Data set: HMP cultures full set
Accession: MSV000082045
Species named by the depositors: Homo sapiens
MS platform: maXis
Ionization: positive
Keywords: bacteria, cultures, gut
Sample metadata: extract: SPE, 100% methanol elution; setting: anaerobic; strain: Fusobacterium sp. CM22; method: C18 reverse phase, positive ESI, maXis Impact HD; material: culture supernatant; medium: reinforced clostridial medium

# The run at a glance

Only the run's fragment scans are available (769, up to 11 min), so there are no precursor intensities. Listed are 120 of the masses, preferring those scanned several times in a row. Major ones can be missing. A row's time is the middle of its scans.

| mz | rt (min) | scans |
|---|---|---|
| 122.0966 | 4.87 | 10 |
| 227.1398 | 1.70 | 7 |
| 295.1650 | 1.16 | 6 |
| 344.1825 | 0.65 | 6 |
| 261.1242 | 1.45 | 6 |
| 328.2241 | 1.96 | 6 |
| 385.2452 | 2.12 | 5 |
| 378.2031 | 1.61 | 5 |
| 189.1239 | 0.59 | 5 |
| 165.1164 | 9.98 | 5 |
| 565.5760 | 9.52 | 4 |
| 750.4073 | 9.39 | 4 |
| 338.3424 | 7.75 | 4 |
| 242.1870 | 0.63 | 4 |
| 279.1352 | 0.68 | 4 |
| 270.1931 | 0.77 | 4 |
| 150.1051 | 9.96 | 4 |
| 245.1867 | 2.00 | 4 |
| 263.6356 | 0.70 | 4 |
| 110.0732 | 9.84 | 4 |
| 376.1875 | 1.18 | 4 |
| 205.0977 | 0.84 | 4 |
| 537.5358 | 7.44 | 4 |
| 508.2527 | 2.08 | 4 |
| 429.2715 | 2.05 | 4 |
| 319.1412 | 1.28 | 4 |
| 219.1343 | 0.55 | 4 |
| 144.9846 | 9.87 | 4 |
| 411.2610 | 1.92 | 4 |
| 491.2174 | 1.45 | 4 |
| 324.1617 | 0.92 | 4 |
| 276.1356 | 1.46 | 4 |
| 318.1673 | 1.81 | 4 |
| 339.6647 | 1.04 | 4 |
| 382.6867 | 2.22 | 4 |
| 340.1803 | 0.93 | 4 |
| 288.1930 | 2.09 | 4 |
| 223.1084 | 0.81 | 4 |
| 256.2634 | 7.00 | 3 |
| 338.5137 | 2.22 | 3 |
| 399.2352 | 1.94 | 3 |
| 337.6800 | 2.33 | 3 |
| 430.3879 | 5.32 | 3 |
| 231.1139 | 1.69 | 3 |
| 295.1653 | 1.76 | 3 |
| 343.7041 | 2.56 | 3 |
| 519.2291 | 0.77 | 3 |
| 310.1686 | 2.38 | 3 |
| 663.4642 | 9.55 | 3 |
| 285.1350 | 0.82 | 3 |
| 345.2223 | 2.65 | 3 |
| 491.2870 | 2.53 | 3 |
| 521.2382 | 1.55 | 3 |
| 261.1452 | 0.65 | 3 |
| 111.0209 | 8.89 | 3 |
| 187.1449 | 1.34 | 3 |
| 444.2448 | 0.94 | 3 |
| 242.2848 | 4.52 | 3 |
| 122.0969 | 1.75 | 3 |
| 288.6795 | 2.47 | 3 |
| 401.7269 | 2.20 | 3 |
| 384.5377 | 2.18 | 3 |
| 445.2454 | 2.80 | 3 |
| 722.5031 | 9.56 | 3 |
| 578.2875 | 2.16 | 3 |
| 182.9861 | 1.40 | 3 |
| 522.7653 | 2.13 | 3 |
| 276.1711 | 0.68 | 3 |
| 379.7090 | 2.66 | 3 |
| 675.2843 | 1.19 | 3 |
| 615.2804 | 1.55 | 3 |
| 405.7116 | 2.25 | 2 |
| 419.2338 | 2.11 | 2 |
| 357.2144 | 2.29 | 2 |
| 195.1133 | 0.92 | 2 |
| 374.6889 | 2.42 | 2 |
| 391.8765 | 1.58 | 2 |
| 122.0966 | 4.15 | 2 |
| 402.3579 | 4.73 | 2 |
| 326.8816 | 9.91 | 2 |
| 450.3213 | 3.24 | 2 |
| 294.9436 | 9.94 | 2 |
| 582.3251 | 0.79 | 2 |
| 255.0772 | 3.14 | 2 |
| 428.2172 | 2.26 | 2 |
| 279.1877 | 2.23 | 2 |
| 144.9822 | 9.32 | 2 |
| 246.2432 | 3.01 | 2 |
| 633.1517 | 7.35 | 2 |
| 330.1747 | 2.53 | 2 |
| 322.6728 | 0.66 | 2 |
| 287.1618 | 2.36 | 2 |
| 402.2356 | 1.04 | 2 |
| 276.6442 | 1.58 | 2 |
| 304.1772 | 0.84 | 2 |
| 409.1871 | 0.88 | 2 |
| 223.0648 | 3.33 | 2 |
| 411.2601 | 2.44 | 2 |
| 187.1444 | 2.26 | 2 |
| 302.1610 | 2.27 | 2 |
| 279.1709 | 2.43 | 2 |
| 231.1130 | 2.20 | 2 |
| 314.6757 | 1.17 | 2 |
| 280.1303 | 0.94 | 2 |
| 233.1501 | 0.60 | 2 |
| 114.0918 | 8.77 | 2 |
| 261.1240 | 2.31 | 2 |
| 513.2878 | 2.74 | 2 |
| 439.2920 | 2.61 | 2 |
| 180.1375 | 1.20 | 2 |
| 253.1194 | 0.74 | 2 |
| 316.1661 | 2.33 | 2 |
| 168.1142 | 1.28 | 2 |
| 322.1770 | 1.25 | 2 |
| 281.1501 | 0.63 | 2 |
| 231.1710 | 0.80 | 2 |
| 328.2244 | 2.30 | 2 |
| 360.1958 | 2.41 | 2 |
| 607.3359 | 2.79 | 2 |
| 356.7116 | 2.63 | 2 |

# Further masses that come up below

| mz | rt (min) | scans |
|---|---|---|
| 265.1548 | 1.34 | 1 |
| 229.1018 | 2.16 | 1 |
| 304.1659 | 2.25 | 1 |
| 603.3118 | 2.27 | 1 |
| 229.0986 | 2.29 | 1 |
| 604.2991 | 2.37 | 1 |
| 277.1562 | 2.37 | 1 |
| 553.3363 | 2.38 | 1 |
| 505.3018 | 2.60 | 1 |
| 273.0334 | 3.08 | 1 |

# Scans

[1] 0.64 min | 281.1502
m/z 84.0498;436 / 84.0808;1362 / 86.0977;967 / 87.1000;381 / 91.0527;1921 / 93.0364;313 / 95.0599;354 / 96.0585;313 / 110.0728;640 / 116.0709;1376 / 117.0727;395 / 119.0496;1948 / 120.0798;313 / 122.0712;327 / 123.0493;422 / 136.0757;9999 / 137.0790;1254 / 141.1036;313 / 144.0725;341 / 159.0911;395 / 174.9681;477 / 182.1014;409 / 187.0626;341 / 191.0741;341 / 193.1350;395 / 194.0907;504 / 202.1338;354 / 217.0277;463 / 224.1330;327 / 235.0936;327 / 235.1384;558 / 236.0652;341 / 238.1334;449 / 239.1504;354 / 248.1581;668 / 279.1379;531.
[M+H]+ of C14H20N2O4; probably Tyrosyl-Valine, CC(C)C(NC(=O)C(N)Cc1ccc(O)cc1)C(=O)O or a near isomer. Class: Carboxylic acids and derivatives.
Structure candidates for C14H20N2O4 [M+H]+, most likely first:
Tyrosyl-Valine, CC(C)C(NC(=O)C(N)Cc1ccc(O)cc1)C(=O)O, p=0.50
Val-Tyr, CC(C)C(N)C(=O)NC(Cc1ccc(O)cc1)C(=O)O, p=0.04
other, p=0.46
Peak formulas, by exact mass:
136.0757 = C8H10NO+
119.0496 = C8H7O+
116.0709 = C5H10NO2+
86.0977 = C5H12N+
84.0808 = C5H10N+

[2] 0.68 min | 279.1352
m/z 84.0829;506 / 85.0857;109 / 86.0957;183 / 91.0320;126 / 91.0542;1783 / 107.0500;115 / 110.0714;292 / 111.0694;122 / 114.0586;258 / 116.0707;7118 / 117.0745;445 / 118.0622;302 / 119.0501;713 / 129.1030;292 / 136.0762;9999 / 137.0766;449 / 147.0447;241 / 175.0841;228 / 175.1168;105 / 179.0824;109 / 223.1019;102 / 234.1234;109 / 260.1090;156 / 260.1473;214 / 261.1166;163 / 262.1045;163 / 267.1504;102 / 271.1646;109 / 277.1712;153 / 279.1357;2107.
Level 2: tyrosyl-proline | C14H18N2O4 | [M+H]+ | NC(Cc1ccc(O)cc1)C(=O)N1CCCC1C(=O)O. Belongs to Organic acids and derivatives / Carboxylic acids and derivatives.
Peak formulas, by exact mass:
279.1357 = precursor
147.0447 = C9H7O2+
136.0762 = C8H10NO+ tyrosine immonium
119.0501 = C8H7O+
116.0707 = C5H10NO2+
91.0542 = C7H7+ benzyl/tropylium
86.0957 = C5H12N+

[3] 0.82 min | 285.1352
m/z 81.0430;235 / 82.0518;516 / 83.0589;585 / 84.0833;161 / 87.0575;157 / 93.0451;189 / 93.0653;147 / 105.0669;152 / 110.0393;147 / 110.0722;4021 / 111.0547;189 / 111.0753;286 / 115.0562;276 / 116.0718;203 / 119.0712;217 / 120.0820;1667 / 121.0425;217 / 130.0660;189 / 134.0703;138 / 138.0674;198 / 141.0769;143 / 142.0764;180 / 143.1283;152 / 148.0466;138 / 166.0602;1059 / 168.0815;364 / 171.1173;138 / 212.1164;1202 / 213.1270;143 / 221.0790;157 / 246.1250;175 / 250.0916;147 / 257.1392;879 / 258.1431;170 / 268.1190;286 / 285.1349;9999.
Tentatively CYCLO(-HIS-PHE), O=C1NC(Cc2cnc[nH]2)C(=O)NC1Cc1ccccc1 or a related isomer (C15H16N4O2, [M+H]+). Class: Carboxylic acids and derivatives.
Peak formulas, by exact mass:
285.1349 = precursor
257.1392 = C14H17N4O+ (CO lost)
246.1250 = C13H16N3O2+ (C2HN lost)
168.0815 = C12H10N+
166.0602 = C7H8N3O2+
138.0674 = C6H8N3O+
130.0660 = C9H8N+
120.0820 = C8H10N+
116.0718 = C5H10NO2+
111.0547 = C5H7N2O+
110.0722 = C5H8N3+
93.0451 = C5H5N2+

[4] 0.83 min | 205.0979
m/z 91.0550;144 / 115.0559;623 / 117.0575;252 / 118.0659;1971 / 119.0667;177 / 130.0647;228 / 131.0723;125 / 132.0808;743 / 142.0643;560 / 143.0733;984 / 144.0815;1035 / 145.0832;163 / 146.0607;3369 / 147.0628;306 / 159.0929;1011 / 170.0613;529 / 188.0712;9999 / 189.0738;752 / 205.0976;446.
C11H12N2O2, seen as [M+H]+. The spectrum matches Tryptophan, c1cccc2[nH]cc(CC(N)C(=O)O)c12 (MSI level 2). (Indoles and derivatives).
Peak formulas, by exact mass:
205.0976 = precursor
188.0712 = C11H10NO2+ (NH3 lost)
170.0613 = C11H8NO+ (H2O + NH3 lost)
159.0929 = C10H11N2+ tryptophan immonium
146.0607 = C9H8NO+ (C2H5NO lost)
144.0815 = C10H10N+ (CH3NO2 lost)
142.0643 = C10H8N+ (CH5NO2 lost)
132.0808 = C9H10N+ (C2H3NO2 lost)
130.0647 = C9H8N+ indolylmethyl (quinolinium)
118.0659 = C8H8N+ (C3H5NO2 lost)
91.0550 = C7H7+

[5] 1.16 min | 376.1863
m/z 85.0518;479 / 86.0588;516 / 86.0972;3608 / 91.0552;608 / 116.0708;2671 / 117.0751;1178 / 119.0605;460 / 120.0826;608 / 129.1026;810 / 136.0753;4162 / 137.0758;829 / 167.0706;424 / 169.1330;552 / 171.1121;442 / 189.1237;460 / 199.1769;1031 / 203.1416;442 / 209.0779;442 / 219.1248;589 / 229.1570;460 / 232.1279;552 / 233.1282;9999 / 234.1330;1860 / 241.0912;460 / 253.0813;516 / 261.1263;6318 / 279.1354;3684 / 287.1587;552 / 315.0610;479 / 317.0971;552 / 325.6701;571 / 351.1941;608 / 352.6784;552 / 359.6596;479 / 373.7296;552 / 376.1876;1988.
Tentatively Pro-Tyr-Pro, O=C(NC(Cc1ccc(O)cc1)C(=O)N1CCCC1C(=O)O)C1CCCN1 or a related isomer (C19H25N3O5, [M+H]+).
Peak formulas, by exact mass:
376.1876 = precursor
287.1587 = C13H23N2O5+ (C6H3N lost)
279.1354 = C14H19N2O4+ (C5H7NO lost)
261.1263 = C17H15N3+•
253.0813 = C11H13N2O5+
233.1282 = C13H17N2O2+
232.1279 = C9H18N3O4+
219.1248 = C10H19O5+
189.1237 = C8H17N2O3+
171.1121 = C8H15N2O2+
169.1330 = C9H17N2O+
167.0706 = C9H11O3+
136.0753 = C8H10NO+
129.1026 = C6H13N2O+
119.0605 = C7H7N2+
116.0708 = C5H10NO2+
91.0552 = C7H7+
86.0972 = C5H12N+

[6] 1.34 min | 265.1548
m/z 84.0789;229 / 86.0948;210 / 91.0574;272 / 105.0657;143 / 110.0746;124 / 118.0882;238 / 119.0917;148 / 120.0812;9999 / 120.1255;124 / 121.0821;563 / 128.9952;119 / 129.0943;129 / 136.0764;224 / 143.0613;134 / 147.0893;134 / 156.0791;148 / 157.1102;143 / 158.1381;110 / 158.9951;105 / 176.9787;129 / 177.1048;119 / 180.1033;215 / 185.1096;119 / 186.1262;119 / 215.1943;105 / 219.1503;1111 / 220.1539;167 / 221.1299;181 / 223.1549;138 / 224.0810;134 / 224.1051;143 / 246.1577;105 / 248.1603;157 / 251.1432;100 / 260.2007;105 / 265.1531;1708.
[M+H]+ of C14H20N2O3; probably Phenylalanylvaline, CC(C)C(NC(=O)C(N)Cc1ccccc1)C(=O)O or a near isomer. Class: Carboxylic acids and derivatives.
Peak formulas, by exact mass:
265.1531 = precursor
219.1503 = C13H19N2O+ (CH2O2 lost)
120.0812 = C8H10N+

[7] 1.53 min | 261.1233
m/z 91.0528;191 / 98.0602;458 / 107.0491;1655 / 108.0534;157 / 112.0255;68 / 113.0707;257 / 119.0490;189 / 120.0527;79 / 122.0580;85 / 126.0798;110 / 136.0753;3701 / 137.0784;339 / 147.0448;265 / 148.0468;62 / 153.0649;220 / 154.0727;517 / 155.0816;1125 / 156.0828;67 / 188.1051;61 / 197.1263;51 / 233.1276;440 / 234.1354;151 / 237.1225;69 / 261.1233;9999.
Tentative: cyclo(tyrosyl-prolyl) (C14H16N2O3, [M+H]+), O=C1C(Cc2ccc(O)cc2)N=C(O)C2CCCN12, or a close isomer. (Organic acids and derivatives > Carboxylic acids and derivatives).
Peak formulas, by exact mass:
261.1233 = precursor
233.1276 = C13H17N2O2+ (CO lost)
155.0816 = C7H11N2O2+
153.0649 = C7H9N2O2+
147.0448 = C9H7O2+
136.0753 = C8H10NO+
119.0490 = C8H7O+
113.0707 = C5H9N2O+
107.0491 = C7H7O+
98.0602 = C5H8NO+

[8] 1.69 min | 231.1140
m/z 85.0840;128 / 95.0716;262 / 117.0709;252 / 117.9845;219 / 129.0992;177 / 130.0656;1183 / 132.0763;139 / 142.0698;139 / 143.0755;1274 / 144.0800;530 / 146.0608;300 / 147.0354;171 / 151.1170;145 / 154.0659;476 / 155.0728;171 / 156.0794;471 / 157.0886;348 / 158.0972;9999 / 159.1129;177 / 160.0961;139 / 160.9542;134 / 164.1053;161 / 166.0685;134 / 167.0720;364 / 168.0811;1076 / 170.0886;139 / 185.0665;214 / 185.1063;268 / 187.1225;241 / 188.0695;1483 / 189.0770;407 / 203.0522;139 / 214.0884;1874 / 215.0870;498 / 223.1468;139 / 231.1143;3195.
Tentative: Tetrahydroharman-3-carboxylic acid (C13H14N2O2, [M+H]+), CC1NC(C(=O)O)Cc2c1[nH]c1ccccc21, or a close isomer. (Alkaloids and derivatives > Harmala alkaloids).
Peak formulas, by exact mass:
231.1143 = precursor
188.0695 = C11H10NO2+ (C2H5N lost)
187.1225 = C12H15N2+ (CO2 lost)
185.1063 = C12H13N2+ (CH2O2 lost)
168.0811 = C12H10N+ (CH5NO2 lost)
158.0972 = C11H12N+ (C2H3NO2 lost)
154.0659 = C11H8N+ (C2H7NO2 lost)
146.0608 = C9H8NO+ (C4H7NO lost)
130.0656 = C9H8N+
117.0709 = C9H9+

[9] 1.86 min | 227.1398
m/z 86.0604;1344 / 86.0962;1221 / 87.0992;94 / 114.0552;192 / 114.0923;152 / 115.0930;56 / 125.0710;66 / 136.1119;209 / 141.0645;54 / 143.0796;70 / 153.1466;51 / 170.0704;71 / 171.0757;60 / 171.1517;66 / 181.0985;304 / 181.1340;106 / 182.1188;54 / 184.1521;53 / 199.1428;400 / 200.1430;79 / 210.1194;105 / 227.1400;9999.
C11H18N2O3, [M+H]+: cyclo(L-Leu-L-4-Hyp) or an isomer (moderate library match). CC(C)CC1NC(=O)C2CC(O)CN2C1=O. (Carboxylic acids and derivatives).
Peak formulas, by exact mass:
227.1400 = precursor
181.1340 = C10H17N2O+ (CH2O2 lost)
136.1119 = C9H14N+ (C2H5NO3 lost)
114.0923 = C6H12NO+
114.0552 = C5H8NO2+
86.0962 = C5H12N+
86.0604 = C4H8NO+

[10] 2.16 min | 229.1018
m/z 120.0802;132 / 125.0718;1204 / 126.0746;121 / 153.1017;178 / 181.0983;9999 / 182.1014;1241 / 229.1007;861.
Tentatively cyclo(methionylpropyl), CSCCC1NC(=O)C2CCCN2C1=O or a related isomer (C10H16N2O2S, [M+H]+).
Peak formulas, by exact mass:
229.1007 = precursor
181.0983 = C9H13N2O2+ (CH4S lost)
125.0718 = C6H9N2O+

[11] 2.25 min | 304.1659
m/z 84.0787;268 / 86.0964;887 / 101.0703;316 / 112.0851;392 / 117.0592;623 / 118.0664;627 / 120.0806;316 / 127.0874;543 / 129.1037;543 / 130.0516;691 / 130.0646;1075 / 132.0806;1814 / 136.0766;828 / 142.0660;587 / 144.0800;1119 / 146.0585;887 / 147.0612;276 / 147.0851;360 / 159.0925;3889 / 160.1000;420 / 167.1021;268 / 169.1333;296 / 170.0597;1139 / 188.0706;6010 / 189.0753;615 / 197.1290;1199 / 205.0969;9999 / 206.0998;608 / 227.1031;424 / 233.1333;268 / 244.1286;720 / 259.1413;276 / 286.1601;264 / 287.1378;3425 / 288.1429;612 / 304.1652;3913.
Tentatively Val-trp, CC(C)C(N)C(=O)NC(Cc1c[nH]c2ccccc12)C(=O)O or a related isomer (C16H21N3O3, [M+H]+). Class: Carboxylic acids and derivatives.
Peak formulas, by exact mass:
304.1652 = precursor
287.1378 = C16H19N2O3+ (NH3 lost)
205.0969 = C11H13N2O2+ (C5H9NO lost)
197.1290 = C10H17N2O2+
188.0706 = C11H10NO2+
170.0597 = C11H8NO+
159.0925 = C10H11N2+
144.0800 = C10H10N+
142.0660 = C10H8N+
136.0766 = C8H10NO+
132.0806 = C9H10N+
130.0646 = C9H8N+
127.0874 = C6H11N2O+
118.0664 = C8H8N+
86.0964 = C5H12N+

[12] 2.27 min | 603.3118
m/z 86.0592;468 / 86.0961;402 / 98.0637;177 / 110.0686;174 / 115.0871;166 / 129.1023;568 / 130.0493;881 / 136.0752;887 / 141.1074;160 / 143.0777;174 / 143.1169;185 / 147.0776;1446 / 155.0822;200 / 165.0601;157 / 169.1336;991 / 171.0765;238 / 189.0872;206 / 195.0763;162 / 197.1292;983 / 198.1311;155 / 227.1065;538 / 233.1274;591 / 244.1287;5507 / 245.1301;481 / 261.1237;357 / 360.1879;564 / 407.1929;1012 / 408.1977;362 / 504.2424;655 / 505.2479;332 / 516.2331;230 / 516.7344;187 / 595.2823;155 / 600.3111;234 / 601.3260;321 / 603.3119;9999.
[M+H]+ of C29H42N6O8; probably CC(C)C(N)C(=O)N1CCCC1C(=O)NC(Cc1ccc(O)cc1)C(=O)N1CCCC1C(=O)NC(CCC(N)=O)C(=O)O or a near isomer. Class: Polypeptides.
Peak formulas, by exact mass:
603.3119 = precursor
516.2331 = C26H34N3O8+ (C3H9N3 lost)
505.2479 = C28H33N4O5+
504.2424 = C24H34N5O7+ (C5H9NO lost)
407.1929 = C19H27N4O6+
360.1879 = C14H26N5O6+
261.1237 = C14H17N2O3+
244.1287 = C10H18N3O4+
227.1065 = C15H15O2+
197.1292 = C10H17N2O2+
171.0765 = C7H11N2O3+
169.1336 = C9H17N2O+
147.0776 = C5H11N2O3+
136.0752 = C8H10NO+
130.0493 = C5H8NO3+
129.1023 = C6H13N2O+
86.0961 = C5H12N+
86.0592 = C4H8NO+

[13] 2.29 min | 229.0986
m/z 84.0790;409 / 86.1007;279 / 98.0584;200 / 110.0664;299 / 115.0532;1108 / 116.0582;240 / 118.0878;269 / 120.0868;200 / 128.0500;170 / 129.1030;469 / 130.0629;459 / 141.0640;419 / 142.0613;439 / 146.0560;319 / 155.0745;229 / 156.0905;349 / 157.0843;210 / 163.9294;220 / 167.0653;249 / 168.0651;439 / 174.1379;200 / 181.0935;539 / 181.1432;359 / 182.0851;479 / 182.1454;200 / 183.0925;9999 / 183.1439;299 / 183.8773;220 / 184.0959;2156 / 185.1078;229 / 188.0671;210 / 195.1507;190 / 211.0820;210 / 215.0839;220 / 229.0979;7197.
Tentatively CC1=NC(C(=O)O)Cc2c1[nH]c1ccccc21 (C13H12N2O2, [M+H]+). This scan alone may not settle the call.
Structure candidates for C13H12N2O2 [M+H]+, most likely first:
CC1=NC(C(=O)O)Cc2c1[nH]c1ccccc21, p=0.52
other, p=0.48
Peak formulas, by exact mass:
229.0979 = precursor
183.0925 = C12H11N2+ (CH2O2 lost)
115.0532 = C9H7+

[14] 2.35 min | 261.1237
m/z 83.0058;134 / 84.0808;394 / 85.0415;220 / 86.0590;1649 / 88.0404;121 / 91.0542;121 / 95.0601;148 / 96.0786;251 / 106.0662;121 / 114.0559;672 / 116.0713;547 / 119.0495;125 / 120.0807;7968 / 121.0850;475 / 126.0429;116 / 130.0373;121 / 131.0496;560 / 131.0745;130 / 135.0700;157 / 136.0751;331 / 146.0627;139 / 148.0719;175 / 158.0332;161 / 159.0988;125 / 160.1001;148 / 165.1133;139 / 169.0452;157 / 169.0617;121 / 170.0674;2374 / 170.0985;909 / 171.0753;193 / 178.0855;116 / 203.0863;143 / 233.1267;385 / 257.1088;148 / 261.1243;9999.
Tentative: cyclo(Phe-4-Hyp) (C14H16N2O3, [M+H]+), O=C1NC(Cc2ccccc2)C(=O)N2CC(O)CC12, or a close isomer. Belongs to Carboxylic acids and derivatives.
Peak formulas, by exact mass:
261.1243 = precursor
131.0496 = C9H7O+
120.0807 = C8H10N+
114.0559 = C5H8NO2+

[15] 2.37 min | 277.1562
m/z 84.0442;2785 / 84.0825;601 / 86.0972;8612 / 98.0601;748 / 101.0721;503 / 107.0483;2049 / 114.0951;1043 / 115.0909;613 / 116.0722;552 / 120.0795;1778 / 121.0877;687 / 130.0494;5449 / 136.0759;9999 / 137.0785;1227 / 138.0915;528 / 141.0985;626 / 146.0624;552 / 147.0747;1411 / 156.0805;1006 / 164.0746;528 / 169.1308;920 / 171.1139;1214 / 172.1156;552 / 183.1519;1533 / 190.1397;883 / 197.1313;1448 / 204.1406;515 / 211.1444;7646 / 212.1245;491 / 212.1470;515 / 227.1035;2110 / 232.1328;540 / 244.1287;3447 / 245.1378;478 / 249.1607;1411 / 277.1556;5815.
Tentatively Cyclo(Tyr-Leu), CC(C)CC1NC(=O)C(Cc2ccc(O)cc2)NC1=O or a related isomer (C15H20N2O3, [M+H]+).
Structure candidates for C15H20N2O3 [M+H]+, most likely first:
Cyclo(Tyr-Leu), CC(C)CC1NC(=O)C(Cc2ccc(O)cc2)NC1=O, p=0.42
CCC(C)C1NC(=O)C(Cc2ccc(O)cc2)NC1=O, p=0.11
other, p=0.47
Peak formulas, by exact mass:
277.1556 = precursor
249.1607 = C14H21N2O2+ (CO lost)
232.1328 = C14H18NO2+ (CH3NO lost)
211.1444 = C11H19N2O2+ (C4H2O lost)
171.1139 = C8H15N2O2+
156.0805 = C11H10N+
138.0915 = C8H12NO+
136.0759 = C8H10NO+
130.0494 = C5H8NO3+
107.0483 = C7H7O+
101.0721 = C4H9N2O+
98.0601 = C5H8NO+
86.0972 = C5H12N+
84.0442 = C4H6NO+

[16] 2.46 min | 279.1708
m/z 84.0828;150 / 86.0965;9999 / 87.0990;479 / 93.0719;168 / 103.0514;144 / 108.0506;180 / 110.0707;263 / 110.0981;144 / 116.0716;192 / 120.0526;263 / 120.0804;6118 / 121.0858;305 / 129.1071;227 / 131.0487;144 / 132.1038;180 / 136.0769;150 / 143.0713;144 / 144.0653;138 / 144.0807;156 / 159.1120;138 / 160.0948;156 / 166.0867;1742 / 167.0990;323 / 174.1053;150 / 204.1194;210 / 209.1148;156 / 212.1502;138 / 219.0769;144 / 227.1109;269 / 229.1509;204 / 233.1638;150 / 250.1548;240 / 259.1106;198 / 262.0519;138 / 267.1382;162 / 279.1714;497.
C15H22N2O3, [M+H]+: H-Leu-Phe-OH or an isomer (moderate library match). CC(C)CC(N)C(=O)NC(Cc1ccccc1)C(=O)O. (Carboxylic acids and derivatives).
Peak formulas, by exact mass:
279.1714 = precursor
166.0867 = C9H12NO2+
136.0769 = C8H10NO+
120.0804 = C8H10N+
116.0716 = C5H10NO2+
86.0965 = C5H12N+

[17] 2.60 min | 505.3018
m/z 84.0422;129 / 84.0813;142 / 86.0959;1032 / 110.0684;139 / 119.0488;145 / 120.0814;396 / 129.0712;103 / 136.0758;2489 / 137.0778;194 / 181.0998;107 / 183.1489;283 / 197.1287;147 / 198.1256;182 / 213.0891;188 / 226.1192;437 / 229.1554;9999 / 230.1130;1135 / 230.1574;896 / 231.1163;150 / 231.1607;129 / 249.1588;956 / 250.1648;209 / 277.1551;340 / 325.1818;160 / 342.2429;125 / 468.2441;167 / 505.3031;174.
Tentatively CCC(C)C(NC(=O)C1CCCN1C(=O)C(NC(=O)C(N)Cc1ccc(O)cc1)C(C)CC)C(=O)O or a related isomer (C26H40N4O6, [M+H]+).
Structure candidates for C26H40N4O6 [M+H]+, most likely first:
CCC(C)C(NC(=O)C1CCCN1C(=O)C(NC(=O)C(N)Cc1ccc(O)cc1)C(C)CC)C(=O)O, p=0.38
CCC(C)C(NC(=O)C1CCCN1C(=O)C(CC(C)C)NC(=O)C(N)Cc1ccc(O)cc1)C(=O)O (in silico), p=0.03
CCC(C)C(NC(=O)C(N)Cc1ccc(O)cc1)C(=O)N1CCCC1C(=O)NC(CC(C)C)C(=O)O (in silico), p=0.03
other, p=0.56
Peak formulas, by exact mass:
505.3031 = precursor
249.1588 = C14H21N2O2+
230.1130 = C9H16N3O4+
229.1554 = C11H21N2O3+
226.1192 = C10H16N3O3+
136.0758 = C8H10NO+
86.0959 = C5H12N+

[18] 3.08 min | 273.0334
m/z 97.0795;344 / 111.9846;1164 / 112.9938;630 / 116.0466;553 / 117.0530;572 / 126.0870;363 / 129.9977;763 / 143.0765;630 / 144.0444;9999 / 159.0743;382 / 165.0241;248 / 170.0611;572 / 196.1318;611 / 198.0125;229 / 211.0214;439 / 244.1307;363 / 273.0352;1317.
Likely Indolokine A5, O=C(O)c1csc(C(=O)c2c[nH]c3ccccc23)n1 (C13H8N2O3S, [M+H]+). Class: Indoles and derivatives.
Structure candidates for C13H8N2O3S [M+H]+, most likely first:
Indolokine A5, O=C(O)c1csc(C(=O)c2c[nH]c3ccccc23)n1, p=0.71
1H-indole-3-carbonyl 1,3-thiazole-4-carboxylate, O=C(OC(=O)c1c[nH]c2ccccc12)c1cscn1, p=0.03
other, p=0.26
Peak formulas, by exact mass:
273.0352 = precursor
170.0611 = C11H8NO+
144.0444 = C9H6NO+
111.9846 = C4H2NOS+

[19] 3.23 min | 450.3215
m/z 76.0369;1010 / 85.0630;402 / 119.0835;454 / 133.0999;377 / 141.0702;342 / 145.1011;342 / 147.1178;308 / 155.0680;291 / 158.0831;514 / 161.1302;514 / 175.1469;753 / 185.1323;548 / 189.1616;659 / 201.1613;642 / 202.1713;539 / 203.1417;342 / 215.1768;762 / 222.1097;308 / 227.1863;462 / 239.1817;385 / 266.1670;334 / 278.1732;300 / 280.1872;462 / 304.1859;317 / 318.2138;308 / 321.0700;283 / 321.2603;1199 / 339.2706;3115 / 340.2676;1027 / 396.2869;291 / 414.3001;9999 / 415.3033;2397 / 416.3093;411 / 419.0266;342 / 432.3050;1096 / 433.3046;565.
Likely Glycoursodeoxycholic acid, CC(CCC(=O)NCC(=O)O)C1CCC2C3C(O)CC4CC(O)CCC4(C)C3CCC12C (C26H43NO5, [M+H]+). Class: Steroids and steroid derivatives. This scan alone may not settle the call.
Structure candidates for C26H43NO5 [M+H]+, most likely first:
Glycoursodeoxycholic acid, CC(CCC(=O)NCC(=O)O)C1CCC2C3C(O)CC4CC(O)CCC4(C)C3CCC12C, p=0.78
glycodeoxycholic acid, CC(CCC(=O)NCC(=O)O)C1CCC2C3CCC4CC(O)CCC4(C)C3CC(O)C12C, p=0.03
other, p=0.19
Peak formulas, by exact mass:
414.3001 = C26H40NO3+ (2 H2O lost)
339.2706 = C24H35O+
321.2603 = C24H33+
185.1323 = C14H17+

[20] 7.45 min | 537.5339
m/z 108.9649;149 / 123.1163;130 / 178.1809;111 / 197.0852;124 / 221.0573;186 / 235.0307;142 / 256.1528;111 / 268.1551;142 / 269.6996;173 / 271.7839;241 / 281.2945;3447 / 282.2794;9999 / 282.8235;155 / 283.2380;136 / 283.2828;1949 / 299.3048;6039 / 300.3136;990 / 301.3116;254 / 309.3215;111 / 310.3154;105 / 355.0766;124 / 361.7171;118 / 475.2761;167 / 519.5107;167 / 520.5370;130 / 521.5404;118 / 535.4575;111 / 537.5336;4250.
Tentatively N-[2-(hexadecanoylamino)ethyl]hexadecanamide, CCCCCCCCCCCCCCCC(=O)NCCNC(=O)CCCCCCCCCCCCCCC or a related isomer (C34H68N2O2, [M+H]+). Class: Fatty Acyls.
Peak formulas, by exact mass:
537.5336 = precursor
299.3048 = C18H39N2O+
282.2794 = C18H36NO+
281.2945 = C18H37N2+

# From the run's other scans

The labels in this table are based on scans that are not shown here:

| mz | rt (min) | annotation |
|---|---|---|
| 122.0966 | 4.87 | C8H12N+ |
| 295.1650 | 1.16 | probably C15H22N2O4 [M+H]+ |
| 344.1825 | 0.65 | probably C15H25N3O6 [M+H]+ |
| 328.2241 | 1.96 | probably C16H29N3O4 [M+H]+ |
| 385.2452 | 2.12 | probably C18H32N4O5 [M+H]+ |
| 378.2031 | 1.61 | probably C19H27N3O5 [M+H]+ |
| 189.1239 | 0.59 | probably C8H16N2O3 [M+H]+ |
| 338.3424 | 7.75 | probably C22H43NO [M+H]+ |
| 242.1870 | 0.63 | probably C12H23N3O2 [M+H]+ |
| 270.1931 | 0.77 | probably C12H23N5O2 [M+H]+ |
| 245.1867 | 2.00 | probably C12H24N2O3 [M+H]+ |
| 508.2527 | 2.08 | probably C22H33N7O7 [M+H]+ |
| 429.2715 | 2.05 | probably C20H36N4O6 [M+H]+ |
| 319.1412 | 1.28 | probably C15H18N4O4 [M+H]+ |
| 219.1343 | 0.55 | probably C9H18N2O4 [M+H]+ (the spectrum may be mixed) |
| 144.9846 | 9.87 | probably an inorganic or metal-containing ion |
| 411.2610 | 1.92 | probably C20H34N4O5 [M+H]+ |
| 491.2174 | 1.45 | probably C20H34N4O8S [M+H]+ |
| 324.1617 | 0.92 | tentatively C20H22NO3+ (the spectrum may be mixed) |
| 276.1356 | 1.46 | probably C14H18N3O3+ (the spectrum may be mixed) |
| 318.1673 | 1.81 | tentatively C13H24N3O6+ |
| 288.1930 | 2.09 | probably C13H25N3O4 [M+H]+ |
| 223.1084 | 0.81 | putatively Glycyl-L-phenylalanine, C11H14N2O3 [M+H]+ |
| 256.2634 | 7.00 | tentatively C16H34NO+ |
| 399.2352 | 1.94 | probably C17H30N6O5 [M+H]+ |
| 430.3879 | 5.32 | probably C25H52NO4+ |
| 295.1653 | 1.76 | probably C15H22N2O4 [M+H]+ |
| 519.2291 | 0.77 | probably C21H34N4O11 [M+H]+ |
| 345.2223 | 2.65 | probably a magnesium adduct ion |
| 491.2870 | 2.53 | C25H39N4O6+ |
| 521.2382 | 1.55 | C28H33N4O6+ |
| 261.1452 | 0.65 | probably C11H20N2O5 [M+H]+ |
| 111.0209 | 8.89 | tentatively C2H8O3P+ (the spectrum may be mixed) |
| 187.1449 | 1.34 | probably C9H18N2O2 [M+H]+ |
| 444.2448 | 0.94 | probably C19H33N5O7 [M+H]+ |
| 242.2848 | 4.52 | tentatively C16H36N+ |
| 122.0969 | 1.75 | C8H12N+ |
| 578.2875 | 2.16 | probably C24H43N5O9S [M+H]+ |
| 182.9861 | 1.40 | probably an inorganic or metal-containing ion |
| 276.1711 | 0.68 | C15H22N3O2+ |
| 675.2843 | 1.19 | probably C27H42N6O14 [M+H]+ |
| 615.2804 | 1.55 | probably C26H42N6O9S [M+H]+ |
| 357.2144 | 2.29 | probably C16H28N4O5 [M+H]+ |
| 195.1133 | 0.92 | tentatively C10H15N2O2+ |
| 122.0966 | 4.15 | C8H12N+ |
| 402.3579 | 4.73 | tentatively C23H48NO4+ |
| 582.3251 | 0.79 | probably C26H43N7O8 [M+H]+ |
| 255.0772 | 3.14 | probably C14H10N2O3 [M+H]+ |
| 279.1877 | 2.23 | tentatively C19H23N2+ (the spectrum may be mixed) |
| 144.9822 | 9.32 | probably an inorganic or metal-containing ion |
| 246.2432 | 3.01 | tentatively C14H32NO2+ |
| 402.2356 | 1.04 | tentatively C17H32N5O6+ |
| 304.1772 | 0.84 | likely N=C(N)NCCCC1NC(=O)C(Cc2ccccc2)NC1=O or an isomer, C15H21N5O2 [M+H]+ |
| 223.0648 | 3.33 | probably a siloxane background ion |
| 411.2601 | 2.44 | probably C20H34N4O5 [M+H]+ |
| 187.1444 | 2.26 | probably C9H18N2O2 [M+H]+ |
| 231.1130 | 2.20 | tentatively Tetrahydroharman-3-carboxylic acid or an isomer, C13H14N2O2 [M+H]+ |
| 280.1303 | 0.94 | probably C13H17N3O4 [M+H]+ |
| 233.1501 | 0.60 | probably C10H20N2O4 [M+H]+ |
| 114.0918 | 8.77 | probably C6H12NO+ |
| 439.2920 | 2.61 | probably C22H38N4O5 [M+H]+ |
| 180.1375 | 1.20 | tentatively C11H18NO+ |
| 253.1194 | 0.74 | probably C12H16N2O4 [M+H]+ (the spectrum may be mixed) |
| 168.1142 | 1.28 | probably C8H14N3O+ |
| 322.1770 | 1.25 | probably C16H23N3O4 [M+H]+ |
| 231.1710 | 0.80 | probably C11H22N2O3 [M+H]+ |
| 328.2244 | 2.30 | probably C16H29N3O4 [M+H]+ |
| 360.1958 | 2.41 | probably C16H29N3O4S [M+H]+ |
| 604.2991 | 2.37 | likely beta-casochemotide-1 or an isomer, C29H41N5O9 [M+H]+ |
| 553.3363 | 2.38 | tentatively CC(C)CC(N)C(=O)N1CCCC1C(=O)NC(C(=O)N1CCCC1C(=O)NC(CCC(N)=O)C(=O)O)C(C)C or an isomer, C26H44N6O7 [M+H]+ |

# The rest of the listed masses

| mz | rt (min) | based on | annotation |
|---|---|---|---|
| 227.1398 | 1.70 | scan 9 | tentatively cyclo(L-Leu-L-4-Hyp) or an isomer, C11H18N2O3 [M+H]+ |
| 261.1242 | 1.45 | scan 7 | tentatively cyclo(tyrosyl-prolyl) or an isomer, C14H16N2O3 [M+H]+ |
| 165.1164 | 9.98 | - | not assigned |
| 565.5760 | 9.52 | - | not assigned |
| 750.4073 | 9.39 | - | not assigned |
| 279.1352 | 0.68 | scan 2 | putatively tyrosyl-proline, C14H18N2O4 [M+H]+ |
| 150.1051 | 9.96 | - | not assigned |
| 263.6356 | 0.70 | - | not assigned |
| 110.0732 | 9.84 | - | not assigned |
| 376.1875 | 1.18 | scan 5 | tentatively Pro-Tyr-Pro or an isomer, C19H25N3O5 [M+H]+ |
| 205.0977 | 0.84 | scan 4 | putatively Tryptophan, C11H12N2O2 [M+H]+ |
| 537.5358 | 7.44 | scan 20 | tentatively N-[2-(hexadecanoylamino)ethyl]hexadecanamide or an isomer, C34H68N2O2 [M+H]+, usually a lab contaminant |
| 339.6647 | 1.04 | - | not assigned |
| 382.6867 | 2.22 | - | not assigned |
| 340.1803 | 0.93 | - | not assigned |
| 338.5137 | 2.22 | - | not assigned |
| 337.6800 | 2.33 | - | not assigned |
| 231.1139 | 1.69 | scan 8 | tentatively Tetrahydroharman-3-carboxylic acid or an isomer, C13H14N2O2 [M+H]+ |
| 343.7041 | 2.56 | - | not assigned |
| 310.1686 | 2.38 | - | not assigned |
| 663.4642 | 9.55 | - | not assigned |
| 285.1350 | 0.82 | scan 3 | tentatively CYCLO(-HIS-PHE) or an isomer, C15H16N4O2 [M+H]+ |
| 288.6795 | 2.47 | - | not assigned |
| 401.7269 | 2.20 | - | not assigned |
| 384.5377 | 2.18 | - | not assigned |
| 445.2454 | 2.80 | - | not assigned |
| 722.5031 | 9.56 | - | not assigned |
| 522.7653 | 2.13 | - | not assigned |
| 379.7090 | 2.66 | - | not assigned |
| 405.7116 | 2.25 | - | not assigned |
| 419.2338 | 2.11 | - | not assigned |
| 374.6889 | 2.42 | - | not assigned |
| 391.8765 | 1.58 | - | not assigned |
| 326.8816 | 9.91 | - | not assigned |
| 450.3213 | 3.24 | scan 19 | likely Glycoursodeoxycholic acid, C26H43NO5 [M+H]+ |
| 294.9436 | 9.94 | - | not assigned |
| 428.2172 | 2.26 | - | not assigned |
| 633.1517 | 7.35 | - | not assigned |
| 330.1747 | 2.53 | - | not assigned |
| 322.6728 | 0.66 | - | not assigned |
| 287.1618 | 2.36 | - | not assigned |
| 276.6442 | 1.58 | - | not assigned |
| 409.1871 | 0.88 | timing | probably [2M+H]+ of the molecule that gives 205.0977 (putatively Tryptophan) |
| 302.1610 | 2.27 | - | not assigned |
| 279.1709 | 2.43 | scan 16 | tentatively H-Leu-Phe-OH or an isomer, C15H22N2O3 [M+H]+ |
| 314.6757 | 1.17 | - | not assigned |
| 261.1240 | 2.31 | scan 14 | tentatively cyclo(Phe-4-Hyp) or an isomer, C14H16N2O3 [M+H]+ |
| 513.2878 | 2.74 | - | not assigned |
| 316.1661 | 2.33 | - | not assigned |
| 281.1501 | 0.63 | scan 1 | likely Tyrosyl-Valine or an isomer, C14H20N2O4 [M+H]+ |
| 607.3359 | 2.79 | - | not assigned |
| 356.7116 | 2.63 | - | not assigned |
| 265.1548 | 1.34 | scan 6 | likely Phenylalanylvaline or an isomer, C14H20N2O3 [M+H]+ |
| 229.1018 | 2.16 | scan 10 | tentatively cyclo(methionylpropyl) or an isomer, C10H16N2O2S [M+H]+ |
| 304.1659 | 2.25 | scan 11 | tentatively Val-trp or an isomer, C16H21N3O3 [M+H]+ |
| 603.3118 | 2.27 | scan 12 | likely CC(C)C(N)C(=O)N1CCCC1C(=O)NC(Cc1ccc(O)cc1)C(=O)N1CCCC1C(=O)NC(CCC(N)=O)C(=O)O or an isomer, C29H42N6O8 [M+H]+ |
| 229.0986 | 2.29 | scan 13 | tentatively CC1=NC(C(=O)O)Cc2c1[nH]c1ccccc21, C13H12N2O2 [M+H]+ |
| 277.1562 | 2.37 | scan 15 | tentatively Cyclo(Tyr-Leu) or an isomer, C15H20N2O3 [M+H]+ |
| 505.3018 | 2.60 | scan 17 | tentatively CCC(C)C(NC(=O)C1CCCN1C(=O)C(NC(=O)C(N)Cc1ccc(O)cc1)C(C)CC)C(=O)O or an isomer, C26H40N4O6 [M+H]+ |
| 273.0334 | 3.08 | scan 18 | likely Indolokine A5, C13H8N2O3S [M+H]+ |

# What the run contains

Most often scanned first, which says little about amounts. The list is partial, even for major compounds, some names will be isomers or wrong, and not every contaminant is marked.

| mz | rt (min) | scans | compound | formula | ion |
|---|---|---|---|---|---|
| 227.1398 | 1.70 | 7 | tentatively cyclo(L-Leu-L-4-Hyp) or an isomer | C11H18N2O3 | [M+H]+ |
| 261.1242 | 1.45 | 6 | tentatively cyclo(tyrosyl-prolyl) or an isomer | C14H16N2O3 | [M+H]+ |
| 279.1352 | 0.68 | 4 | putatively tyrosyl-proline | C14H18N2O4 | [M+H]+ |
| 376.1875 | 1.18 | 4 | tentatively Pro-Tyr-Pro or an isomer | C19H25N3O5 | [M+H]+ |
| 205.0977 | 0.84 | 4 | putatively Tryptophan | C11H12N2O2 | [M+H]+ |
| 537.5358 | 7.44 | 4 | tentatively N-[2-(hexadecanoylamino)ethyl]hexadecanamide or an isomer, usually a lab contaminant | C34H68N2O2 | [M+H]+ |
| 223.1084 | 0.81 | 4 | putatively Glycyl-L-phenylalanine | C11H14N2O3 | [M+H]+ |
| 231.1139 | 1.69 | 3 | tentatively Tetrahydroharman-3-carboxylic acid or an isomer | C13H14N2O2 | [M+H]+ |
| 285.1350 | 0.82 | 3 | tentatively CYCLO(-HIS-PHE) or an isomer | C15H16N4O2 | [M+H]+ |
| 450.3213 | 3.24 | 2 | likely Glycoursodeoxycholic acid | C26H43NO5 | [M+H]+ |
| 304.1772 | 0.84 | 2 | likely N=C(N)NCCCC1NC(=O)C(Cc2ccccc2)NC1=O or an isomer | C15H21N5O2 | [M+H]+ |
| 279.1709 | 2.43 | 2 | tentatively H-Leu-Phe-OH or an isomer | C15H22N2O3 | [M+H]+ |
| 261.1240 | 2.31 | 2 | tentatively cyclo(Phe-4-Hyp) or an isomer | C14H16N2O3 | [M+H]+ |
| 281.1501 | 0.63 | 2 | likely Tyrosyl-Valine or an isomer | C14H20N2O4 | [M+H]+ |
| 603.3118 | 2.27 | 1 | likely CC(C)C(N)C(=O)N1CCCC1C(=O)NC(Cc1ccc(O)cc1)C(=O)N1CCCC1C(=O)NC(CCC(N)=O)C(=O)O or an isomer | C29H42N6O8 | [M+H]+ |
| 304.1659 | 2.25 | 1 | tentatively Val-trp or an isomer | C16H21N3O3 | [M+H]+ |
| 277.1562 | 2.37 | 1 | tentatively Cyclo(Tyr-Leu) or an isomer | C15H20N2O3 | [M+H]+ |
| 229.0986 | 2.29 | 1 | tentatively CC1=NC(C(=O)O)Cc2c1[nH]c1ccccc21 | C13H12N2O2 | [M+H]+ |
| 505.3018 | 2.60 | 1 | tentatively CCC(C)C(NC(=O)C1CCCN1C(=O)C(NC(=O)C(N)Cc1ccc(O)cc1)C(C)CC)C(=O)O or an isomer | C26H40N4O6 | [M+H]+ |
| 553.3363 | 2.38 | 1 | tentatively CC(C)CC(N)C(=O)N1CCCC1C(=O)NC(C(=O)N1CCCC1C(=O)NC(CCC(N)=O)C(=O)O)C(C)C or an isomer | C26H44N6O7 | [M+H]+ |
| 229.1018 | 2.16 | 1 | tentatively cyclo(methionylpropyl) or an isomer | C10H16N2O2S | [M+H]+ |
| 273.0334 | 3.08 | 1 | likely Indolokine A5 | C13H8N2O3S | [M+H]+ |
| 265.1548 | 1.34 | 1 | likely Phenylalanylvaline or an isomer | C14H20N2O3 | [M+H]+ |
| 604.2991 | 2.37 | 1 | likely beta-casochemotide-1 or an isomer | C29H41N5O9 | [M+H]+ |